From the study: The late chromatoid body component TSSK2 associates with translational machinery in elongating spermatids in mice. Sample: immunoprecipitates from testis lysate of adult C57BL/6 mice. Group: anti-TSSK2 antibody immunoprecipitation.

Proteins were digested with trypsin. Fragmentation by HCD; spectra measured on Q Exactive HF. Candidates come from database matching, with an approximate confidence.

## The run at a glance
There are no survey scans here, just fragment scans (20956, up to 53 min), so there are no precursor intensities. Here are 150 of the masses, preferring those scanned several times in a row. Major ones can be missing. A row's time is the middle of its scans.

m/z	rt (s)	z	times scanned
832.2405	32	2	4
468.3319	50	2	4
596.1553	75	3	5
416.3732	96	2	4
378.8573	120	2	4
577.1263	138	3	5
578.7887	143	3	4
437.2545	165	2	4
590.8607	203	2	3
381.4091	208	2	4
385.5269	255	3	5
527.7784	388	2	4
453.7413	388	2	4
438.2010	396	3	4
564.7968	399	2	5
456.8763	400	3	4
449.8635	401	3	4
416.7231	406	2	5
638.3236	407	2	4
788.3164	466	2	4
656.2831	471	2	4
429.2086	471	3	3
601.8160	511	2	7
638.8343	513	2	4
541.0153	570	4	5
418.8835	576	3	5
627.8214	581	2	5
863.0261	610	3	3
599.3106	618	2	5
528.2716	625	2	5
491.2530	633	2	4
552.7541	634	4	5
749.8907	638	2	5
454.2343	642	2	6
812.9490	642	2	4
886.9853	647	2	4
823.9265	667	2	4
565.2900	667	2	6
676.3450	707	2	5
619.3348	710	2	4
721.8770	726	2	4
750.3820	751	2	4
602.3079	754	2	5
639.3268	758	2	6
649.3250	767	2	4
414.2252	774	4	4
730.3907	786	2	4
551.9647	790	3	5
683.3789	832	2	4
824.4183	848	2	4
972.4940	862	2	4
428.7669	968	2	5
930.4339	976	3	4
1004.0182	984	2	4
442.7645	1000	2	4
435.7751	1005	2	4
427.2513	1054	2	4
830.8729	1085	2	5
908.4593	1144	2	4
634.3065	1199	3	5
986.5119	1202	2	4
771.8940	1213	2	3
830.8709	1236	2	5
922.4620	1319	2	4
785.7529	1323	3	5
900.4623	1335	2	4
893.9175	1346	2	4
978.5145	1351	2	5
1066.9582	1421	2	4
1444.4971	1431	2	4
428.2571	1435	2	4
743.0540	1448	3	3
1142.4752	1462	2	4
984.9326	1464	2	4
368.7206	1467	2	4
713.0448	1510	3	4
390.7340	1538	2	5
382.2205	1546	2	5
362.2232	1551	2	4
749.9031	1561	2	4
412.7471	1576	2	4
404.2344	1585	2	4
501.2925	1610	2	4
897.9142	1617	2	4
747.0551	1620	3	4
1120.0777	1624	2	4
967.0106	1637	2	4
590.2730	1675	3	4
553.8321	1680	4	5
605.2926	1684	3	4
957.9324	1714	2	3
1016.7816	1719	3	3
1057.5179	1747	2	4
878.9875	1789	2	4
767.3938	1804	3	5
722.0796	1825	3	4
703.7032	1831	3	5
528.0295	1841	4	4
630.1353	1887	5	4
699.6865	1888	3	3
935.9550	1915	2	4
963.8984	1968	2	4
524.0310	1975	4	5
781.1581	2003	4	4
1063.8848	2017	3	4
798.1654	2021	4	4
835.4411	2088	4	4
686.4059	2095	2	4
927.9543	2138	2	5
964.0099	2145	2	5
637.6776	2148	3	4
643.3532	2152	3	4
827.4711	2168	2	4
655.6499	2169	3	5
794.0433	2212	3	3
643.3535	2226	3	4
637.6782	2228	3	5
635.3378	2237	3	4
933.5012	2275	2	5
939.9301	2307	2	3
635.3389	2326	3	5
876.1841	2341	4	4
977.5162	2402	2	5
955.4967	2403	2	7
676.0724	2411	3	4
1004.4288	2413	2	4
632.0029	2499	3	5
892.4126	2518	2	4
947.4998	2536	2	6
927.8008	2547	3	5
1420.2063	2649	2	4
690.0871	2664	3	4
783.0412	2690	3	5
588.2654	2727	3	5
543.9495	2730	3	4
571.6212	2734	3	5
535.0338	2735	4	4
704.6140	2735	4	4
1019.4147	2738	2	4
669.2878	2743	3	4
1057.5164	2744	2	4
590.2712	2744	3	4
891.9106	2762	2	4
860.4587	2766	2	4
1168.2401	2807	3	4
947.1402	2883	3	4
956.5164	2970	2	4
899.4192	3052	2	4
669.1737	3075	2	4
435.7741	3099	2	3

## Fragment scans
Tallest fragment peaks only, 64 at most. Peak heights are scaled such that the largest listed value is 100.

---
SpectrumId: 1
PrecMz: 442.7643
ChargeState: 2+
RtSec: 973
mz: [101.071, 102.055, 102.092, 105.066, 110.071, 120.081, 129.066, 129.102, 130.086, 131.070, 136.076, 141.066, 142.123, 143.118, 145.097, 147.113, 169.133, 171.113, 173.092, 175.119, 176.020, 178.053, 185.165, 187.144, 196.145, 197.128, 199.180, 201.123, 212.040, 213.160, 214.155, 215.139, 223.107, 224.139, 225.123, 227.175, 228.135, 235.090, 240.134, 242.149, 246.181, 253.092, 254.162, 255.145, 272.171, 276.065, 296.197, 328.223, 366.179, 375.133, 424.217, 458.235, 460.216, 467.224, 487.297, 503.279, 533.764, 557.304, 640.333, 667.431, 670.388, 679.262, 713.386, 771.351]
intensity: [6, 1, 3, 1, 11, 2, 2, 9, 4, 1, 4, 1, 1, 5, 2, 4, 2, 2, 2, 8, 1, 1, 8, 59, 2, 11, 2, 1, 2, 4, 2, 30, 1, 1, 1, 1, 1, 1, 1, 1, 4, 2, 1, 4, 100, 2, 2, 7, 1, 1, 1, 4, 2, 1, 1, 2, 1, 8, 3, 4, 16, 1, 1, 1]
Peak annotations:
272.171 → y2
187.144 → a2
215.139 → b2
670.388 → y6
197.128 → b2-H2O
175.119 → y1
185.165 → internal LV-CO
557.304 → y5
328.223 → b3
143.118 → internal VA-CO
213.160 → internal LV
458.235 → y4
255.145 → y2-NH3
171.113 → internal VA
199.180 → internal LL-CO
254.162 → y2-H2O
227.175 → internal LL
Best hit: TLLVADPR - confident
Source protein: Small ribosomal subunit protein uS9 (Rps16, P14131)

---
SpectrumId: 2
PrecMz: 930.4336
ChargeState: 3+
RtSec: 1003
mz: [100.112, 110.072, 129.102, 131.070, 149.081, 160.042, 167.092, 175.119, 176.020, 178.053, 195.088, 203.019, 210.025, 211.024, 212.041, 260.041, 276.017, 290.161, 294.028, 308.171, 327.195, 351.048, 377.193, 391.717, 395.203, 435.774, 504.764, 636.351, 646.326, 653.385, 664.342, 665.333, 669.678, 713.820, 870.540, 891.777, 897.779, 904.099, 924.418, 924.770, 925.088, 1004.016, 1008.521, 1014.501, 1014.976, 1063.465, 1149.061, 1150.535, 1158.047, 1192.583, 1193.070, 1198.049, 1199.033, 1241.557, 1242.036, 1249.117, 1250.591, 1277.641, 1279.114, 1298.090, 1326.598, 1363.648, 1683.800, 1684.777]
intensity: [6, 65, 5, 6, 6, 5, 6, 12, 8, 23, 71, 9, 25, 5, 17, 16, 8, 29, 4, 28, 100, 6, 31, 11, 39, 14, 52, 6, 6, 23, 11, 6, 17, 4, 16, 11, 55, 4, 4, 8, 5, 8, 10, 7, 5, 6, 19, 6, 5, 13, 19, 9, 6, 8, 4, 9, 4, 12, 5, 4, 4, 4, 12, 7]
Peak annotations:
327.195 → y5++
195.088 → b2
110.072 → immonium H
897.779 → prec-H3PO4+++
504.764 → y8++
395.203 → b4
377.193 → b4-H2O
290.161 → b3-H2O
308.171 → b3
653.385 → y5
1149.061 → y22-H3PO4++
1192.583 → y23-H3PO4++
1277.641 → y25-H3PO4++
175.119 → y1
1683.800 → b18-H3PO4
391.717 → y6++
664.342 → b7
1008.521 → y8
1198.049 → y22++
1249.117 → y24-H3PO4++
1241.557 → y23++
1014.501 → y19-H3PO4++
167.092 → a2
646.326 → b7-H2O
1063.465 → y19++
636.351 → y5-NH3
1326.598 → y25++
924.418 → prec-H2O+++
1363.648 → b14
713.820 → y12++
1298.090 → y24++
Best hit: HGLSPATPIQGC[Carbamidomethyl]SGPPGS[Phospho]PEEPPRQR - fairly confident
Source protein: Testis-specific serine kinase substrate (Tsks, O54887)

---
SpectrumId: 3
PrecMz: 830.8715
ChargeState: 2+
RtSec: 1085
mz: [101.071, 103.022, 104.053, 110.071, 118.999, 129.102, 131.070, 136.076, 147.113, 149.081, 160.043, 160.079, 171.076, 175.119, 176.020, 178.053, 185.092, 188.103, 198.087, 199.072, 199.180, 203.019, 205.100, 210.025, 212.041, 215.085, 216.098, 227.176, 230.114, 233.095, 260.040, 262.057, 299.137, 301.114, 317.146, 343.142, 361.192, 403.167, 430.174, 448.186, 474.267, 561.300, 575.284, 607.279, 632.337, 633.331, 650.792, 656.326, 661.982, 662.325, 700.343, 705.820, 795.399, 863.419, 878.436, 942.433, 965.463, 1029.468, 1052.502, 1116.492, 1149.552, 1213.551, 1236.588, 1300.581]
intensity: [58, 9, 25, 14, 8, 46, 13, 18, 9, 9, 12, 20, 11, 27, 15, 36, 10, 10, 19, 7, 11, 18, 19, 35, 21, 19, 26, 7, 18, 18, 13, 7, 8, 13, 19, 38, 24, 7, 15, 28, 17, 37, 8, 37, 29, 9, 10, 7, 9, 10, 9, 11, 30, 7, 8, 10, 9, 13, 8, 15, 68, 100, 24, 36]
Peak annotations:
1213.551 → y11
1149.552 → y11-CH4SO
101.071 → immonium Q
343.142 → b3-H2O
607.279 → y11++
561.300 → y5
795.399 → y7
632.337 → y6
448.186 → b4
175.119 → y1
216.098 → internal QS
104.053 → immonium M
1236.588 → y12-CH4SO
317.146 → internal TQS
198.087 → internal QS-H2O
205.100 → a2
215.085 → b2-H2O
230.114 → internal TQ
136.076 → immonium Y
233.095 → b2
474.267 → y4
1116.492 → y10
430.174 → b4-H2O
1029.468 → y9
705.820 → y13-H2O++
942.433 → y8
185.092 → internal SP
188.103 → internal QS-CO
650.792 → y12++
965.463 → y9-CH4SO
299.137 → internal TQS-H2O
575.284 → y11-CH4SO++
1052.502 → y10-CH4SO
878.436 → y8-CH4SO
Best hit: MTQSPSSM[Oxidation]YASLGER - confident
Source protein: Anti-colorectal carcinoma light chain (Q7TS98)

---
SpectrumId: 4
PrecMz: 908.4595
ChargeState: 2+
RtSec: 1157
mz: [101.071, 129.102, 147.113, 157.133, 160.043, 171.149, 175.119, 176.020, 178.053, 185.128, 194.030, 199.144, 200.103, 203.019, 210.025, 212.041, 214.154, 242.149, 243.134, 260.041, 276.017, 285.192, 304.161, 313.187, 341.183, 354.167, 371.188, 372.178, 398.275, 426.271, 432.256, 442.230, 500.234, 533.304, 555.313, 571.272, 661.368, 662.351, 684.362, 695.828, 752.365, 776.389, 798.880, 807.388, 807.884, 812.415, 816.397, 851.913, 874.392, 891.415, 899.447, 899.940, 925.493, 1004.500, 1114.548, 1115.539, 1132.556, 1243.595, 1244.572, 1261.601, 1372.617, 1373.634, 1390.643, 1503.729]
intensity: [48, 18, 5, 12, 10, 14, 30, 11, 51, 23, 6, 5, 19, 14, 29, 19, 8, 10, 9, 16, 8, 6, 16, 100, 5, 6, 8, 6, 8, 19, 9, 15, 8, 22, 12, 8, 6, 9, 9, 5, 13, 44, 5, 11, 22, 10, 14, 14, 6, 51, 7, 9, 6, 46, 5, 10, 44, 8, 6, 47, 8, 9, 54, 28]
Peak annotations:
313.187 → b3
1390.643 → y11
891.415 → y7
101.071 → immonium Q
1261.601 → y10
1004.500 → y8
1132.556 → y9
776.389 → y6
175.119 → y1
1503.729 → y12
185.128 → b2
807.884 → y13-NH3++
533.304 → y4
426.271 → b4
200.103 → internal AQ
304.161 → y2
442.230 → internal AQLE
816.397 → y13++
851.913 → y14++
752.365 → y12++
555.313 → b5
157.133 → a2
807.388 → y13-H2O++
1115.539 → y9-NH3
812.415 → b7
242.149 → internal QL
684.362 → b6
662.351 → y5
243.134 → internal LE
432.256 → y3
899.940 → prec-NH3++
398.275 → a4
214.154 → internal QL-CO
1243.595 → y10-H2O
500.234 → internal QLEE
899.447 → prec-H2O++
1244.572 → y10-NH3
874.392 → y7-NH3
372.178 → internal LEE
285.192 → a3
354.167 → internal LEE-H2O
925.493 → b8
1114.548 → y9-H2O
695.828 → y11++
Best hit: IAQLEEQLDNETKER - confident
Source protein: Myosin-9 (Myh9, Q8VDD5)

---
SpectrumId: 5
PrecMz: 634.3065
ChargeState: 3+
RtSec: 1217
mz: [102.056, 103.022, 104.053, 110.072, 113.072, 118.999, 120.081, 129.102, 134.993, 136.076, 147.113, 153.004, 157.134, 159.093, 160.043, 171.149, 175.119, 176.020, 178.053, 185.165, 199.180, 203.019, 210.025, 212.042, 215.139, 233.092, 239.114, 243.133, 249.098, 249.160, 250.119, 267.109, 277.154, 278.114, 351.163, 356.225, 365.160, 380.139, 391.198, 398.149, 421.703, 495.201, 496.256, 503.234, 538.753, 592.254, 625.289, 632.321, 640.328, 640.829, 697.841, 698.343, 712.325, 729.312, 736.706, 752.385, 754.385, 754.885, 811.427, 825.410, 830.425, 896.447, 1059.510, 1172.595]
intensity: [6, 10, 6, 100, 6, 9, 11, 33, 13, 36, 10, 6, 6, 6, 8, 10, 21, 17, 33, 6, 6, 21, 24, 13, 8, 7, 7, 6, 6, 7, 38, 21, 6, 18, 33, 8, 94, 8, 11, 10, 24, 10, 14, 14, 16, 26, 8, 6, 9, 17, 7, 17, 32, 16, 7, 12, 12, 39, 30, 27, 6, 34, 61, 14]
Peak annotations:
110.072 → immonium H
365.160 → b6++
1059.510 → y9
136.076 → immonium Y
896.447 → y8
712.325 → y6
825.410 → y7
592.254 → b5
421.703 → b7++
175.119 → y1
267.109 → b2
729.312 → b6
538.753 → b9++
503.234 → b8++
1172.595 → y10
496.256 → y4
752.385 → y13++
495.201 → b4
398.149 → b3
380.139 → b3-H2O
625.289 → y5
249.160 → internal IY-CO
239.114 → a2
277.154 → internal IY
249.098 → b2-H2O
102.056 → immonium E
104.053 → immonium M
Best hit: HEMPPHIYAISESAYR - confident
Source protein: Myosin-10 (Myh10, Q61879)

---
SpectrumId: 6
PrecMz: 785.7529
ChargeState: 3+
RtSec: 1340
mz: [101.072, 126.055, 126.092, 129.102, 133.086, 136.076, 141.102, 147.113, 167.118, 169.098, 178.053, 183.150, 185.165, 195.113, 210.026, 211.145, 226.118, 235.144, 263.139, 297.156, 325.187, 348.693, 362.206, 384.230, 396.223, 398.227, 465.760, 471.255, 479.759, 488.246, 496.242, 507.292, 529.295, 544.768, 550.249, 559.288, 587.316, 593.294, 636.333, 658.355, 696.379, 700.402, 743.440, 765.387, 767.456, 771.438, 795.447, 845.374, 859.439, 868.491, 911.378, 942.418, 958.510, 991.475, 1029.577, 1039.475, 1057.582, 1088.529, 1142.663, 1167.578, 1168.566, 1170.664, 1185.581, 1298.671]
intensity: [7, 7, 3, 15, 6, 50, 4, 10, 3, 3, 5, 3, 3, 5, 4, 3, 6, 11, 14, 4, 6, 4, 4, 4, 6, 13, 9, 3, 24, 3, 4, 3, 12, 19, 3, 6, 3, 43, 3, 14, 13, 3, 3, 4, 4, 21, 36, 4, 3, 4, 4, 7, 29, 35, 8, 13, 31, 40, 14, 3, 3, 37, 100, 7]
Peak annotations:
1185.581 → y10
136.076 → immonium Y
593.294 → y10++
1088.529 → y9
1170.664 → b11
795.447 → b8
991.475 → y8
1057.582 → b10
958.510 → b9
479.759 → b9++
544.768 → y9++
129.102 → y1-H2O
263.139 → internal VY
1142.663 → a11
696.379 → b7
398.227 → b8++
529.295 → b10++
235.144 → internal VY-CO
147.113 → y1
101.072 → immonium Q
1298.671 → y11
325.187 → internal PQV
226.118 → b3-H2O
396.223 → internal APQV
195.113 → internal PP
297.156 → internal APQ
765.387 → y6
767.456 → a8
362.206 → internal VYV
141.102 → internal AP-CO
348.693 → b7++
496.242 → y8++
1167.578 → y10-H2O
183.150 → internal LP-CO
507.292 → y4
587.316 → internal PQVYV
169.098 → internal AP
211.145 → internal LP
636.333 → y5
167.118 → internal PP-CO
700.402 → internal PQVYVL
1168.566 → y10-NH3
550.249 → internal PPPEE
Best hit: GSVRAPQVYVLPPPEEEMTKK - confident
Source protein: Immunoglobulin heavy constant gamma 2A (Ighg2a, P01865) (or a close relative)

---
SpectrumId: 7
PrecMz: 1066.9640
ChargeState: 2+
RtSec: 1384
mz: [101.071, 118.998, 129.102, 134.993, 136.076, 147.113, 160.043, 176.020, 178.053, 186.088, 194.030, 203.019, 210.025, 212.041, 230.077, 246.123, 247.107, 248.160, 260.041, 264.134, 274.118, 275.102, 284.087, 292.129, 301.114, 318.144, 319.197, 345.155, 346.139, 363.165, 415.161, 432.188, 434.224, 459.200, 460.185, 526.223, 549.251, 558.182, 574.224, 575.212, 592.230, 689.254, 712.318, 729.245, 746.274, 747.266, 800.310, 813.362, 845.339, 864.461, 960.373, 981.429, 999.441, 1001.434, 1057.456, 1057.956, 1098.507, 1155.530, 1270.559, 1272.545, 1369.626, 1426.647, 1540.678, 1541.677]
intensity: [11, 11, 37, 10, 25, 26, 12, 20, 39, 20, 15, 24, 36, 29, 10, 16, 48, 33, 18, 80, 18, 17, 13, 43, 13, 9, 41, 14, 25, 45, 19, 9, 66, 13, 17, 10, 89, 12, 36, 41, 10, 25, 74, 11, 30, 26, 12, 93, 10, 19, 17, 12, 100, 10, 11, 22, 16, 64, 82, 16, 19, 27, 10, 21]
Peak annotations:
999.441 → y8
813.362 → y7
549.251 → y5
1270.559 → y11
264.134 → a2
712.318 → y6
434.224 → y4
1155.530 → y10
363.165 → b3
292.129 → b2
319.197 → y3
575.212 → b5-NH3
129.102 → y1-H2O
574.224 → b5-H2O
248.160 → y2
746.274 → b7-H2O
1426.647 → y13
147.113 → y1
689.254 → b6-H2O
346.139 → b3-NH3
136.076 → immonium Y
1057.956 → prec-H2O++
1541.677 → y14
186.088 → internal AN
1369.626 → y12
274.118 → b2-H2O
960.373 → b9-H2O
275.102 → b2-NH3
460.185 → b4-NH3
1098.507 → y9
345.155 → b3-H2O
459.200 → b4-H2O
301.114 → internal AND
981.429 → y8-H2O
101.071 → a1
845.339 → b8-H2O
230.077 → internal ND
592.230 → b5
Best hit: QYANDN[Deamidated]GVDGVWTYDDATK - leaning; QYANDNGVDGVWTYDDATK at M+1 - doubtful
Deamidation and a 13C precursor both add about 1 Da.
Source protein: Immunoglobulin G-binding protein G (spg, P06654, Streptococcus sp.), a common contaminant

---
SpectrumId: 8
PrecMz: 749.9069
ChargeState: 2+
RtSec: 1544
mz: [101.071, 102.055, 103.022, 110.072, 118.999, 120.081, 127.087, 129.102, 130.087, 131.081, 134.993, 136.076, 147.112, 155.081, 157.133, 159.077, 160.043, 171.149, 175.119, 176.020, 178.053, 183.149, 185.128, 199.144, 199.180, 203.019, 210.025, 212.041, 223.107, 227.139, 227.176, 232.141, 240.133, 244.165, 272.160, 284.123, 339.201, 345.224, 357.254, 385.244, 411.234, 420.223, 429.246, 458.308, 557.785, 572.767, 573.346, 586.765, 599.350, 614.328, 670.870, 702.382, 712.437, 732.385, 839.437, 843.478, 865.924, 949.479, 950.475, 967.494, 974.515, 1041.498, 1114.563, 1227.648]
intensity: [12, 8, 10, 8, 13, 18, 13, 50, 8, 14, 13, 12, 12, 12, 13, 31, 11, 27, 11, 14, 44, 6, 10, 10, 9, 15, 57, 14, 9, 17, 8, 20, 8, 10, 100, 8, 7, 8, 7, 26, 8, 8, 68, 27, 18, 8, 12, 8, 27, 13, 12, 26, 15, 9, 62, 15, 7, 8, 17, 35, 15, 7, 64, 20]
Peak annotations:
272.160 → b3
1114.563 → y9
839.437 → y7
967.494 → y8
159.077 → b2
458.308 → y4
385.244 → b4
702.382 → y6
232.141 → y2
1227.648 → y10
557.785 → y9++
120.081 → immonium F
950.475 → y8-NH3
131.081 → a2
614.328 → y10++
157.133 → internal AL-CO
101.071 → immonium Q
670.870 → y11++
175.119 → y1
185.128 → internal AL
244.165 → a3
199.180 → internal LL-CO
102.055 → immonium E
345.224 → y3
949.479 → y8-H2O
420.223 → y7++
110.072 → immonium H
227.176 → internal LL
1041.498 → b9
Best hit: SALLFQHEDLIGR - confident
Source protein: Piwi-like protein 1 (Piwil1, Q9JMB7)

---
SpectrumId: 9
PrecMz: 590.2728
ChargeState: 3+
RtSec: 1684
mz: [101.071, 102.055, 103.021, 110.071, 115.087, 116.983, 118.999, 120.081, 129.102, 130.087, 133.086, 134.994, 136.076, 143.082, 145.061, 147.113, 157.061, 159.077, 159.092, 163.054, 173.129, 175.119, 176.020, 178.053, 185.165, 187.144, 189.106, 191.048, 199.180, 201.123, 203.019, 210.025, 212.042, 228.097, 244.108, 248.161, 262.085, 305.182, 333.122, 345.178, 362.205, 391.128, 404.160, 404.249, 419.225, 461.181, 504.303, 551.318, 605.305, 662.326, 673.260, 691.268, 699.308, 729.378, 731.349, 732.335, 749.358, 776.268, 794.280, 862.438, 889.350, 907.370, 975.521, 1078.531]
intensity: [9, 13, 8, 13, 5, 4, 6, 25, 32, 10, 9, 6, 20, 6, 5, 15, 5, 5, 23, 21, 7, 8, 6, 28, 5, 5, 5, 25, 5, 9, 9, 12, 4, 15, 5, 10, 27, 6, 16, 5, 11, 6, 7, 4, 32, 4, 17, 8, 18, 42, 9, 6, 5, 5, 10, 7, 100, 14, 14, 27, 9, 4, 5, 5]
Peak annotations:
749.358 → y7
662.326 → y6
129.102 → y1-H2O
419.225 → y4
262.085 → b3
862.438 → y8
191.048 → b2
159.092 → immonium W
163.054 → a2
605.305 → y5
333.122 → b4
147.113 → y1
794.280 → b9
776.268 → b9-H2O
102.055 → immonium E
362.205 → y3
248.161 → y2
130.087 → y1-NH3
731.349 → y7-H2O
201.123 → internal IS
673.260 → b8-H2O
889.350 → b10-H2O
404.160 → b5
173.129 → internal IS-CO
732.335 → y7-NH3
143.082 → internal AA
691.268 → b8
391.128 → internal GTEC
244.108 → internal GW
159.077 → internal GT
145.061 → internal SG
975.521 → y9
115.087 → internal AA-CO
1078.531 → y10
345.178 → y3-NH3
461.181 → b6
907.370 → b10
Best hit: SCAAAGTECLISGWGNTK - confident
Source protein: Trypsin (P00761, Sus scrofa), a common contaminant

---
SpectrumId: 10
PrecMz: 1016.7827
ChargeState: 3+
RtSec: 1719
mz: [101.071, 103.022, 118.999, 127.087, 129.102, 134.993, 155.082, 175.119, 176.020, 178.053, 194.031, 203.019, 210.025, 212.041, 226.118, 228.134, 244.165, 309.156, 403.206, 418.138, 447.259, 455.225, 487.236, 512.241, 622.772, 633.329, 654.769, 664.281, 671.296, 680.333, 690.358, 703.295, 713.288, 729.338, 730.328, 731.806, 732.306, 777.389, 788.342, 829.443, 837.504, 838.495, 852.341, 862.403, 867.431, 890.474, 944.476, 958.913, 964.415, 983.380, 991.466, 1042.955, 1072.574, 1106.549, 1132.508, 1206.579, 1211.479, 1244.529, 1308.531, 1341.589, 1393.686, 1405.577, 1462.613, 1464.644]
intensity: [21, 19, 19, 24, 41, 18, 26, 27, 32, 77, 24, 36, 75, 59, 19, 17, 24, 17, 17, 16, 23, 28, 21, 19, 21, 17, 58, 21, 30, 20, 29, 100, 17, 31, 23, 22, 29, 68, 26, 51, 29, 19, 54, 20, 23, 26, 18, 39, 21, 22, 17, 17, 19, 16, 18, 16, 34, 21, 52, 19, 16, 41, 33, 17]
Peak annotations:
703.295 → y12++
654.769 → y11++
852.341 → y7
1308.531 → y11
1405.577 → y12
958.913 → y18++
1211.479 → y10
1462.613 → y13
671.296 → y12-CH4SO++
732.306 → y13++ 13C
455.225 → internal PAGTQ
175.119 → y1
788.342 → y7-CH4SO
730.328 → b8
731.806 → y13++
983.380 → y8
101.071 → a2
622.772 → y11-CH4SO++
487.236 → b5
1244.529 → y24-NH3++
664.281 → y5
964.415 → b10
226.118 → internal PAG
1341.589 → y12-CH4SO
1132.508 → b12
713.288 → b8-NH3
1042.955 → y20++
403.206 → y3
418.138 → internal NMGD
Best hit: GAINMGDAFSPAPAGTQGPPPMMGMNM[Oxidation]NNR - fairly confident
Source protein: Paraspeckle component 1 (Pspc1, Q8R326)

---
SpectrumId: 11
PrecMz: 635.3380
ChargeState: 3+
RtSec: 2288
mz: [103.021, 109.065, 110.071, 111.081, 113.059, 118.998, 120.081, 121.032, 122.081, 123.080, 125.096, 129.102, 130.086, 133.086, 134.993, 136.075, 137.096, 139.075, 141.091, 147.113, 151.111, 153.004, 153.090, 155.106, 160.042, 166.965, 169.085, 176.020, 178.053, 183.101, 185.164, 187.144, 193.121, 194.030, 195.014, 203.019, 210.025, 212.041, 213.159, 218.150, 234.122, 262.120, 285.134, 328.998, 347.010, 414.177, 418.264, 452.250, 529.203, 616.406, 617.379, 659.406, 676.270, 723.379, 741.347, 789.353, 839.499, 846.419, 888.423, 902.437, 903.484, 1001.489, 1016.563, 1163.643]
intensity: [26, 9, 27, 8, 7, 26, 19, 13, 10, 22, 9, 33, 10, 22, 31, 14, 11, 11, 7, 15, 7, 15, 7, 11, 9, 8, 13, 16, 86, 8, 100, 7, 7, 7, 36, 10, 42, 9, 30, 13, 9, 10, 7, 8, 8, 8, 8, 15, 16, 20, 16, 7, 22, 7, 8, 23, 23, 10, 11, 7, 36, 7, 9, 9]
Peak annotations:
185.164 → a2
903.484 → y8
129.102 → y1-H2O
213.159 → b2
110.071 → immonium H
839.499 → y8-CH4SO
120.081 → immonium F
529.203 → internal DFEH
147.113 → y1
452.250 → y8++
218.150 → y2
888.423 → b7
130.086 → y1-NH3
846.419 → y14++
1163.643 → y10
1016.563 → y9
414.177 → internal FEH
741.347 → b6
418.264 → y4
659.406 → y6
Best hit: VLDFEHFLPM[Oxidation]LQTVAK - confident
Source protein: Myosin light polypeptide 6 (Myl6, Q60605)

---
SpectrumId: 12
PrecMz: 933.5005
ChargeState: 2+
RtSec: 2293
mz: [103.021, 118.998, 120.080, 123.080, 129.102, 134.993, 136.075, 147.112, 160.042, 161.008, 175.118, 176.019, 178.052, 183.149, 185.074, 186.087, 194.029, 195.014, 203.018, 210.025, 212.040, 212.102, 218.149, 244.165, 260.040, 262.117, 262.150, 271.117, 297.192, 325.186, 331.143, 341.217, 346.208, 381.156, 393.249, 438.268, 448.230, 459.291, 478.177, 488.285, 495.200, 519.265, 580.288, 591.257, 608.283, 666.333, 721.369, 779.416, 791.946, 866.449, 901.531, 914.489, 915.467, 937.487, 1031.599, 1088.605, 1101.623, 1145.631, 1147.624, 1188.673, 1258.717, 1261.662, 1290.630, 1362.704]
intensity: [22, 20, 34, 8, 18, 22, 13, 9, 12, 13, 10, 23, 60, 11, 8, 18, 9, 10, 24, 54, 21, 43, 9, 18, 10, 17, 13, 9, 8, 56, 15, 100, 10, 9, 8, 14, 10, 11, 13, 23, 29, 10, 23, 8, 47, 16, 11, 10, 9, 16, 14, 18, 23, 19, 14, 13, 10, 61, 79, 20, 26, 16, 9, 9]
Peak annotations:
120.080 → immonium F
1188.673 → y11
129.102 → y1-H2O
262.117 → b2
331.143 → b3-H2O
901.531 → y8
459.291 → y4
346.208 → y3
147.112 → y1
218.149 → y2
Best hit: FNSESLSSLTDILIQAK - fairly confident
Source protein: Steroid 17-alpha-hydroxylase/17,20 lyase (Cyp17a1, P27786)

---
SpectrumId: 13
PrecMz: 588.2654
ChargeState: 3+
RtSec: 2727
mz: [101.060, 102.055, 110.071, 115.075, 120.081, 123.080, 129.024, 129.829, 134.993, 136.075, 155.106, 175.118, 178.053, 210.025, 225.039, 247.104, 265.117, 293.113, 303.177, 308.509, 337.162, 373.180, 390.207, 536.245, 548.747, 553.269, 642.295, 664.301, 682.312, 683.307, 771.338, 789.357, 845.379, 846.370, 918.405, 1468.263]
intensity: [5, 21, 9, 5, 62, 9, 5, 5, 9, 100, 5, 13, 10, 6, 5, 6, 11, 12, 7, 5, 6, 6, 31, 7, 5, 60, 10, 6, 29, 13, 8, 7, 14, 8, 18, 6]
Peak annotations:
136.075 → immonium Y
120.081 → immonium F
553.269 → y4
390.207 → y3
682.312 → y5
102.055 → immonium E
918.405 → b8
845.379 → y6
175.118 → y1
293.113 → internal EY
265.117 → internal EY-CO
642.295 → b6
110.071 → immonium H
303.177 → y2
789.357 → b7
536.245 → y4-NH3
337.162 → internal AQH
373.180 → y3-NH3
664.301 → y5-H2O
Best hit: FAQHGTFEYEYSQR - confident
Source protein: Splicing factor, proline- and glutamine-rich (Sfpq, Q8VIJ6)

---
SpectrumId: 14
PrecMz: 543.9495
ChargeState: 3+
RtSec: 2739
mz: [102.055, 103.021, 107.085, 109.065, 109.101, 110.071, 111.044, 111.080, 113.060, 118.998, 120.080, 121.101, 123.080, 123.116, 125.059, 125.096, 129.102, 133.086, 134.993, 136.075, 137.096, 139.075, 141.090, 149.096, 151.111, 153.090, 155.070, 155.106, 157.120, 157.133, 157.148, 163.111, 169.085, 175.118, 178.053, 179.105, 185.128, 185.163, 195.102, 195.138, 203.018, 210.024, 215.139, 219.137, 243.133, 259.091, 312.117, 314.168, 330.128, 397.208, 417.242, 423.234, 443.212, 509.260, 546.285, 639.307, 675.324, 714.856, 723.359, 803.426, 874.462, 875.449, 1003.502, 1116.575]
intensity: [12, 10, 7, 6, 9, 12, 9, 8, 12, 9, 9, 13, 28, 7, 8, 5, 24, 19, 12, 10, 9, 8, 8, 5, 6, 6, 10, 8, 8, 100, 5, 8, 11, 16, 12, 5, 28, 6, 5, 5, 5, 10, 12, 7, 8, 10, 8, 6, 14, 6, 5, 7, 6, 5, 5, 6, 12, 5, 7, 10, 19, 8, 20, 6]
Peak annotations:
157.133 → a2
185.128 → b2
1003.502 → y8
874.462 → y7
175.118 → y1
330.128 → internal EEA
675.324 → y5
102.055 → immonium E
803.426 → y6
312.117 → internal EEA-H2O
723.359 → y12++
443.212 → b4
1116.575 → y9
314.168 → b3
417.242 → y3
546.285 → y4
714.856 → y12-NH3++
Best hit: ALEEALEAKEELER - confident
Source protein: Myosin-11 (Myh11, O08638)

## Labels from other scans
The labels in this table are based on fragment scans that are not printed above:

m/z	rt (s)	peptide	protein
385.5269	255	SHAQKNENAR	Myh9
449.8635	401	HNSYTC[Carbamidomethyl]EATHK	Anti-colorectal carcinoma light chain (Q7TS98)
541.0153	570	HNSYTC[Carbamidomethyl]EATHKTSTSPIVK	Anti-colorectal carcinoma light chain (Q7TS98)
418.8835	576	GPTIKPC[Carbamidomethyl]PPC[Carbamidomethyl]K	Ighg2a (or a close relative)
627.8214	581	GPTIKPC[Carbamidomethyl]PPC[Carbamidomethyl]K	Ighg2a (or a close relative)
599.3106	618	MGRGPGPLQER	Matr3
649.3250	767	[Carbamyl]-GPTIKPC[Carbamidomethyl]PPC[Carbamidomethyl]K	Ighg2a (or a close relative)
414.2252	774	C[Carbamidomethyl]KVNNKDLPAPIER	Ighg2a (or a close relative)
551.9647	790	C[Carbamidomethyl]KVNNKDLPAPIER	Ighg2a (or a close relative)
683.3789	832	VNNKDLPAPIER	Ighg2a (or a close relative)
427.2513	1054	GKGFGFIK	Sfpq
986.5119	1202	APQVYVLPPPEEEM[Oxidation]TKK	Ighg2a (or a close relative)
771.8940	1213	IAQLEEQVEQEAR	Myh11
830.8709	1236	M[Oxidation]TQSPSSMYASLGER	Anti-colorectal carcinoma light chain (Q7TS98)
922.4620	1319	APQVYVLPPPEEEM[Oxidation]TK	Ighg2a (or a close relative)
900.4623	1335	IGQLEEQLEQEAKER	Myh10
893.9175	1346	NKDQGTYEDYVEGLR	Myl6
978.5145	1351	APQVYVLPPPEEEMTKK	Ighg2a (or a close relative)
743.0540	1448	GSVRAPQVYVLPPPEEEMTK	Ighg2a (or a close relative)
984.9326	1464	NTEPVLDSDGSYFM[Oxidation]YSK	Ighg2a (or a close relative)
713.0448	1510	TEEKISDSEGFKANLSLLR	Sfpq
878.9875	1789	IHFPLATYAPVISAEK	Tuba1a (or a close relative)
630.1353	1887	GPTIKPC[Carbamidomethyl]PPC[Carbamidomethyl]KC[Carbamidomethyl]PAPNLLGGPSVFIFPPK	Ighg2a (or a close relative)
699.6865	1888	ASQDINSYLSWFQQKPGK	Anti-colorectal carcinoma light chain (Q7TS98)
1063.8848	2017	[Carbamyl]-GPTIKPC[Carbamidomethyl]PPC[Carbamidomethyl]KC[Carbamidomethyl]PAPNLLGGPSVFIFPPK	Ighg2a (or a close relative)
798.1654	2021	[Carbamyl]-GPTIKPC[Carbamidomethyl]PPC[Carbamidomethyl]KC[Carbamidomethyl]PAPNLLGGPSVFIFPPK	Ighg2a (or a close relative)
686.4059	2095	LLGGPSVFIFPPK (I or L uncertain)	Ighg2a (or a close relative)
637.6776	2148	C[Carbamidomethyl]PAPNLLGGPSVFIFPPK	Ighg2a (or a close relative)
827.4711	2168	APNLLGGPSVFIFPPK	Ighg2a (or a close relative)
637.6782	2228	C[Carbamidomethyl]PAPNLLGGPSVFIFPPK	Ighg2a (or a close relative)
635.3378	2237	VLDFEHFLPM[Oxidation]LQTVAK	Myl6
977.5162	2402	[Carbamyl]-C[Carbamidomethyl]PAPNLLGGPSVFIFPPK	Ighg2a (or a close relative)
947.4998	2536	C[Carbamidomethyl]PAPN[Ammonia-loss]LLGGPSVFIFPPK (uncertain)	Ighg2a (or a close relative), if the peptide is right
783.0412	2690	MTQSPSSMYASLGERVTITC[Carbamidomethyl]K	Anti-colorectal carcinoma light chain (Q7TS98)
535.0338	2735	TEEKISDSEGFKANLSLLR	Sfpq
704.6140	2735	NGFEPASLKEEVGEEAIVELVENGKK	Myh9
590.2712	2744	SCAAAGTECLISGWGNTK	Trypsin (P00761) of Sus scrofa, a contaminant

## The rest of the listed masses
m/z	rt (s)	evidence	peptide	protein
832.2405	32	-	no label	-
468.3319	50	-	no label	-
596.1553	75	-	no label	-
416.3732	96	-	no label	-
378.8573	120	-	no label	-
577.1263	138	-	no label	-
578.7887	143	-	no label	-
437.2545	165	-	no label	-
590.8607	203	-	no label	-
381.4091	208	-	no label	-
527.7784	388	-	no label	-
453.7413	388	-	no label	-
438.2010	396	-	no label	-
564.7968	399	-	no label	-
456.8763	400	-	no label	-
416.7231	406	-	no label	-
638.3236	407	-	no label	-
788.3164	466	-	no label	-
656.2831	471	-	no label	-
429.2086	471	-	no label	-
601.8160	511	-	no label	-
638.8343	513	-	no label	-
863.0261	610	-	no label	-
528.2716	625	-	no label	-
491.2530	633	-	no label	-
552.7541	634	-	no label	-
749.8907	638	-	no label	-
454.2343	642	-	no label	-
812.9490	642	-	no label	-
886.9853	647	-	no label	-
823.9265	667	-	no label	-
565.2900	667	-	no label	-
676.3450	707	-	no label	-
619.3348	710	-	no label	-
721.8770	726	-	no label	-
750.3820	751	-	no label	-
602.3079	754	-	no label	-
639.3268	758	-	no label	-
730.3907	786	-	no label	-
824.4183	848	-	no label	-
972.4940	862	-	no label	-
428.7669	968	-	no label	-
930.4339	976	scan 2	HGLSPATPIQGC[Carbamidomethyl]SGPPGS[Phospho]PEEPPRQR	Tsks
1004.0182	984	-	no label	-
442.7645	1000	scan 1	TLLVADPR	Rps16
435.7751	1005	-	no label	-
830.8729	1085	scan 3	MTQSPSSM[Oxidation]YASLGER	Anti-colorectal carcinoma light chain (Q7TS98)
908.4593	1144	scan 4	IAQLEEQLDNETKER	Myh9
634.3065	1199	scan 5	HEMPPHIYAISESAYR	Myh10
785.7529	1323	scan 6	GSVRAPQVYVLPPPEEEMTKK	Ighg2a (or a close relative)
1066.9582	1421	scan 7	QYANDN[Deamidated]GVDGVWTYDDATK (uncertain)	spg of Streptococcus sp., a contaminant
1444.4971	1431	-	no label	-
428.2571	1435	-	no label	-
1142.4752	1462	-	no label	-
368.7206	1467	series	likely an ethoxylated polymer, in a series with steps of C2H4O	-
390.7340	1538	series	likely an ethoxylated polymer, in a series with steps of C2H4O	-
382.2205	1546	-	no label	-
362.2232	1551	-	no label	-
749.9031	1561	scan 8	SALLFQHEDLIGR	Piwil1
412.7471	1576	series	likely an ethoxylated polymer, in a series with steps of C2H4O	-
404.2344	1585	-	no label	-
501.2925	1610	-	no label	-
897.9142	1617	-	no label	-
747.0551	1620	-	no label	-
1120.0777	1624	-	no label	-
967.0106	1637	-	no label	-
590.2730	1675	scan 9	SCAAAGTECLISGWGNTK	Trypsin (P00761) of Sus scrofa, a contaminant
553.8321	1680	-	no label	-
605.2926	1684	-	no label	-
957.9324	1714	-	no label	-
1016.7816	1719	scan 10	GAINMGDAFSPAPAGTQGPPPMMGMNM[Oxidation]NNR	Pspc1
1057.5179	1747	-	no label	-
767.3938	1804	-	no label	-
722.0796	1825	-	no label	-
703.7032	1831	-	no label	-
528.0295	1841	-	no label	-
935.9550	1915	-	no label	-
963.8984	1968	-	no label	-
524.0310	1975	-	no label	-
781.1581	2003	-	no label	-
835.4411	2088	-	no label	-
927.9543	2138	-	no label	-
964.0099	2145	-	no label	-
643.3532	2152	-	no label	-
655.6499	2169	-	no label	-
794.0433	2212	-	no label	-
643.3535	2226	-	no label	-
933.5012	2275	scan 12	FNSESLSSLTDILIQAK	Cyp17a1
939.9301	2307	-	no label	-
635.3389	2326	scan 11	VLDFEHFLPM[Oxidation]LQTVAK	Myl6
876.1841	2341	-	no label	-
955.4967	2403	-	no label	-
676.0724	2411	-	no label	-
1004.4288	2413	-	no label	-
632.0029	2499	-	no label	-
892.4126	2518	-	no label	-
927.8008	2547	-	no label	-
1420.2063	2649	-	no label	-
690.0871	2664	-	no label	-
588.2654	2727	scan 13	FAQHGTFEYEYSQR	Sfpq
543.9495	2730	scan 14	ALEEALEAKEELER	Myh11
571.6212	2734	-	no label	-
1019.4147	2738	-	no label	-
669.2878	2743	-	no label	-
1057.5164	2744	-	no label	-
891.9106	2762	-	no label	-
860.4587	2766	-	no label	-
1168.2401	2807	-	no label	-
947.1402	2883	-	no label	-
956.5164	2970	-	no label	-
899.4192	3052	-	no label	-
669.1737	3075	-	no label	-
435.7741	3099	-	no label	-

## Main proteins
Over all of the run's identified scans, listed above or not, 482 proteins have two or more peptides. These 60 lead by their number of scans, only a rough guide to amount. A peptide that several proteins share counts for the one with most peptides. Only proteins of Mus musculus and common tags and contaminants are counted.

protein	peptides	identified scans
Immunoglobulin heavy constant gamma 2A (Ighg2a, P01865) (or a close relative)	39	460
Myosin-9 (Myh9, Q8VDD5)	191	416
Myosin-11 (Myh11, O08638)	183	410
Anti-colorectal carcinoma light chain (Q7TS98)	31	291
Myosin-10 (Myh10, Q61879)	145	279
Trypsin (P00761, Sus scrofa), a common contaminant	16	244
Splicing factor, proline- and glutamine-rich (Sfpq, Q8VIJ6)	70	193
Immunoglobulin G-binding protein G (spg, P06654, Streptococcus sp.), a common contaminant	27	154
Paraspeckle component 1 (Pspc1, Q8R326)	54	113
Y-box-binding protein 2 (Ybx2, Q9Z2C8)	33	110
Testis-specific serine kinase substrate (Tsks, O54887)	53	109
Immunoglobulin heavy variable V15-2 (Ighv15-2, A0A0A6YX72)	17	90
Actin, cytoplasmic 2 (Actg1, P63260)	30	89
Polyadenylate-binding protein 1 (Pabpc1, P29341)	49	84
Unconventional myosin-VI (Myo6, Q64331)	51	80
Heterogeneous nuclear ribonucleoprotein M (Hnrnpm, Q9D0E1)	38	67
Tubulin beta-4B chain (Tubb4b, P68372)	26	64
Testis-specific serine/threonine-protein kinase 2 (Tssk2, O54863)	32	61
Eukaryotic translation initiation factor 3 subunit A (Eif3a, P23116)	47	60
Myosin light polypeptide 6 (Myl6, Q60605)	17	59
Tubulin alpha-1A chain (Tuba1a, P68369) (or a close relative)	14	50
Keratin, type II cytoskeletal 1 (KRT1, P04264, Homo sapiens), a common contaminant	30	47
Large ribosomal subunit protein uL4 (Rpl4, Q9D8E6)	29	47
85/88 kDa calcium-independent phospholipase A2 (Pla2g6, P97819)	24	47
Piwi-like protein 1 (Piwil1, Q9JMB7)	29	45
Tropomyosin alpha-1 chain (Tpm1, P58771)	26	44
Non-POU domain-containing octamer-binding protein (Nono, Q99K48)	26	43
Triokinase/FMN cyclase (Tkfc, Q8VC30)	24	41
Dedicator of cytokinesis protein 7 (Dock7, Q8R1A4)	28	38
Heat shock-related 70 kDa protein 2 (Hspa2, P17156)	27	38
Progranulin (Grn, P28798)	25	38
Small ribosomal subunit protein eS8 (Rps8, P62242)	19	36
Small ribosomal subunit protein eS1 (Rps3a, P97351)	20	34
Small ribosomal subunit protein eS6 (Rps6, P62754)	14	34
Large ribosomal subunit protein uL3 (Rpl3, P27659)	24	33
Small ribosomal subunit protein eS4 (Rps4x, P62702)	20	32
Large ribosomal subunit protein eL6 (Rpl6, P47911)	19	31
Y-box-binding protein 3 (Ybx3, Q9JKB3)	18	31
Protein phosphatase 1 regulatory subunit 12A (Ppp1r12a, Q9DBR7)	26	30
RNA-binding protein FXR1 (Fxr1, Q61584)	21	30
Large ribosomal subunit protein uL30 (Rpl7, P14148)	20	30
Large ribosomal subunit protein eL8 (Rpl7a, P12970)	18	28
Large ribosomal subunit protein uL2 (Rpl8, P62918)	18	28
Coatomer subunit alpha (Copa, Q8CIE6)	22	26
Keratin, type I cytoskeletal 9 (KRT9, P35527, Homo sapiens), a common contaminant	17	26
Trafficking protein particle complex subunit 10 (Trappc10, Q3TLI0)	20	25
Large ribosomal subunit protein eL21 (Rpl21, O09167)	12	25
Glutamine rich 2 (Qrich2, A0A140LIY9)	21	24
Regulator of nonsense transcripts 1 (Upf1, Q9EPU0)	17	24
Protein PRRC2A (Prrc2a, Q7TSC1)	20	23
SRC kinase signaling inhibitor 1 (Srcin1, Q9QWI6)	19	23
Cell growth-regulating nucleolar protein (Lyar, Q08288)	16	23
Eukaryotic translation initiation factor 3 subunit B (Eif3b, Q8JZQ9)	18	22
Large ribosomal subunit protein eL28 (Rpl28, P41105)	14	22
Large ribosomal subunit protein eL14 (Rpl14, Q9CR57)	12	22
DISP complex protein LRCH3 (Lrch3, Q8BVU0)	16	21
Large ribosomal subunit protein uL16-like (Rpl10l, P86048)	15	21
Keratin, type I cytoskeletal 10 (KRT10, P13645, Homo sapiens), a common contaminant	15	21
Large ribosomal subunit protein eL13 (Rpl13, P47963)	14	21
Large ribosomal subunit protein uL1 (Rpl10a, P53026)	12	21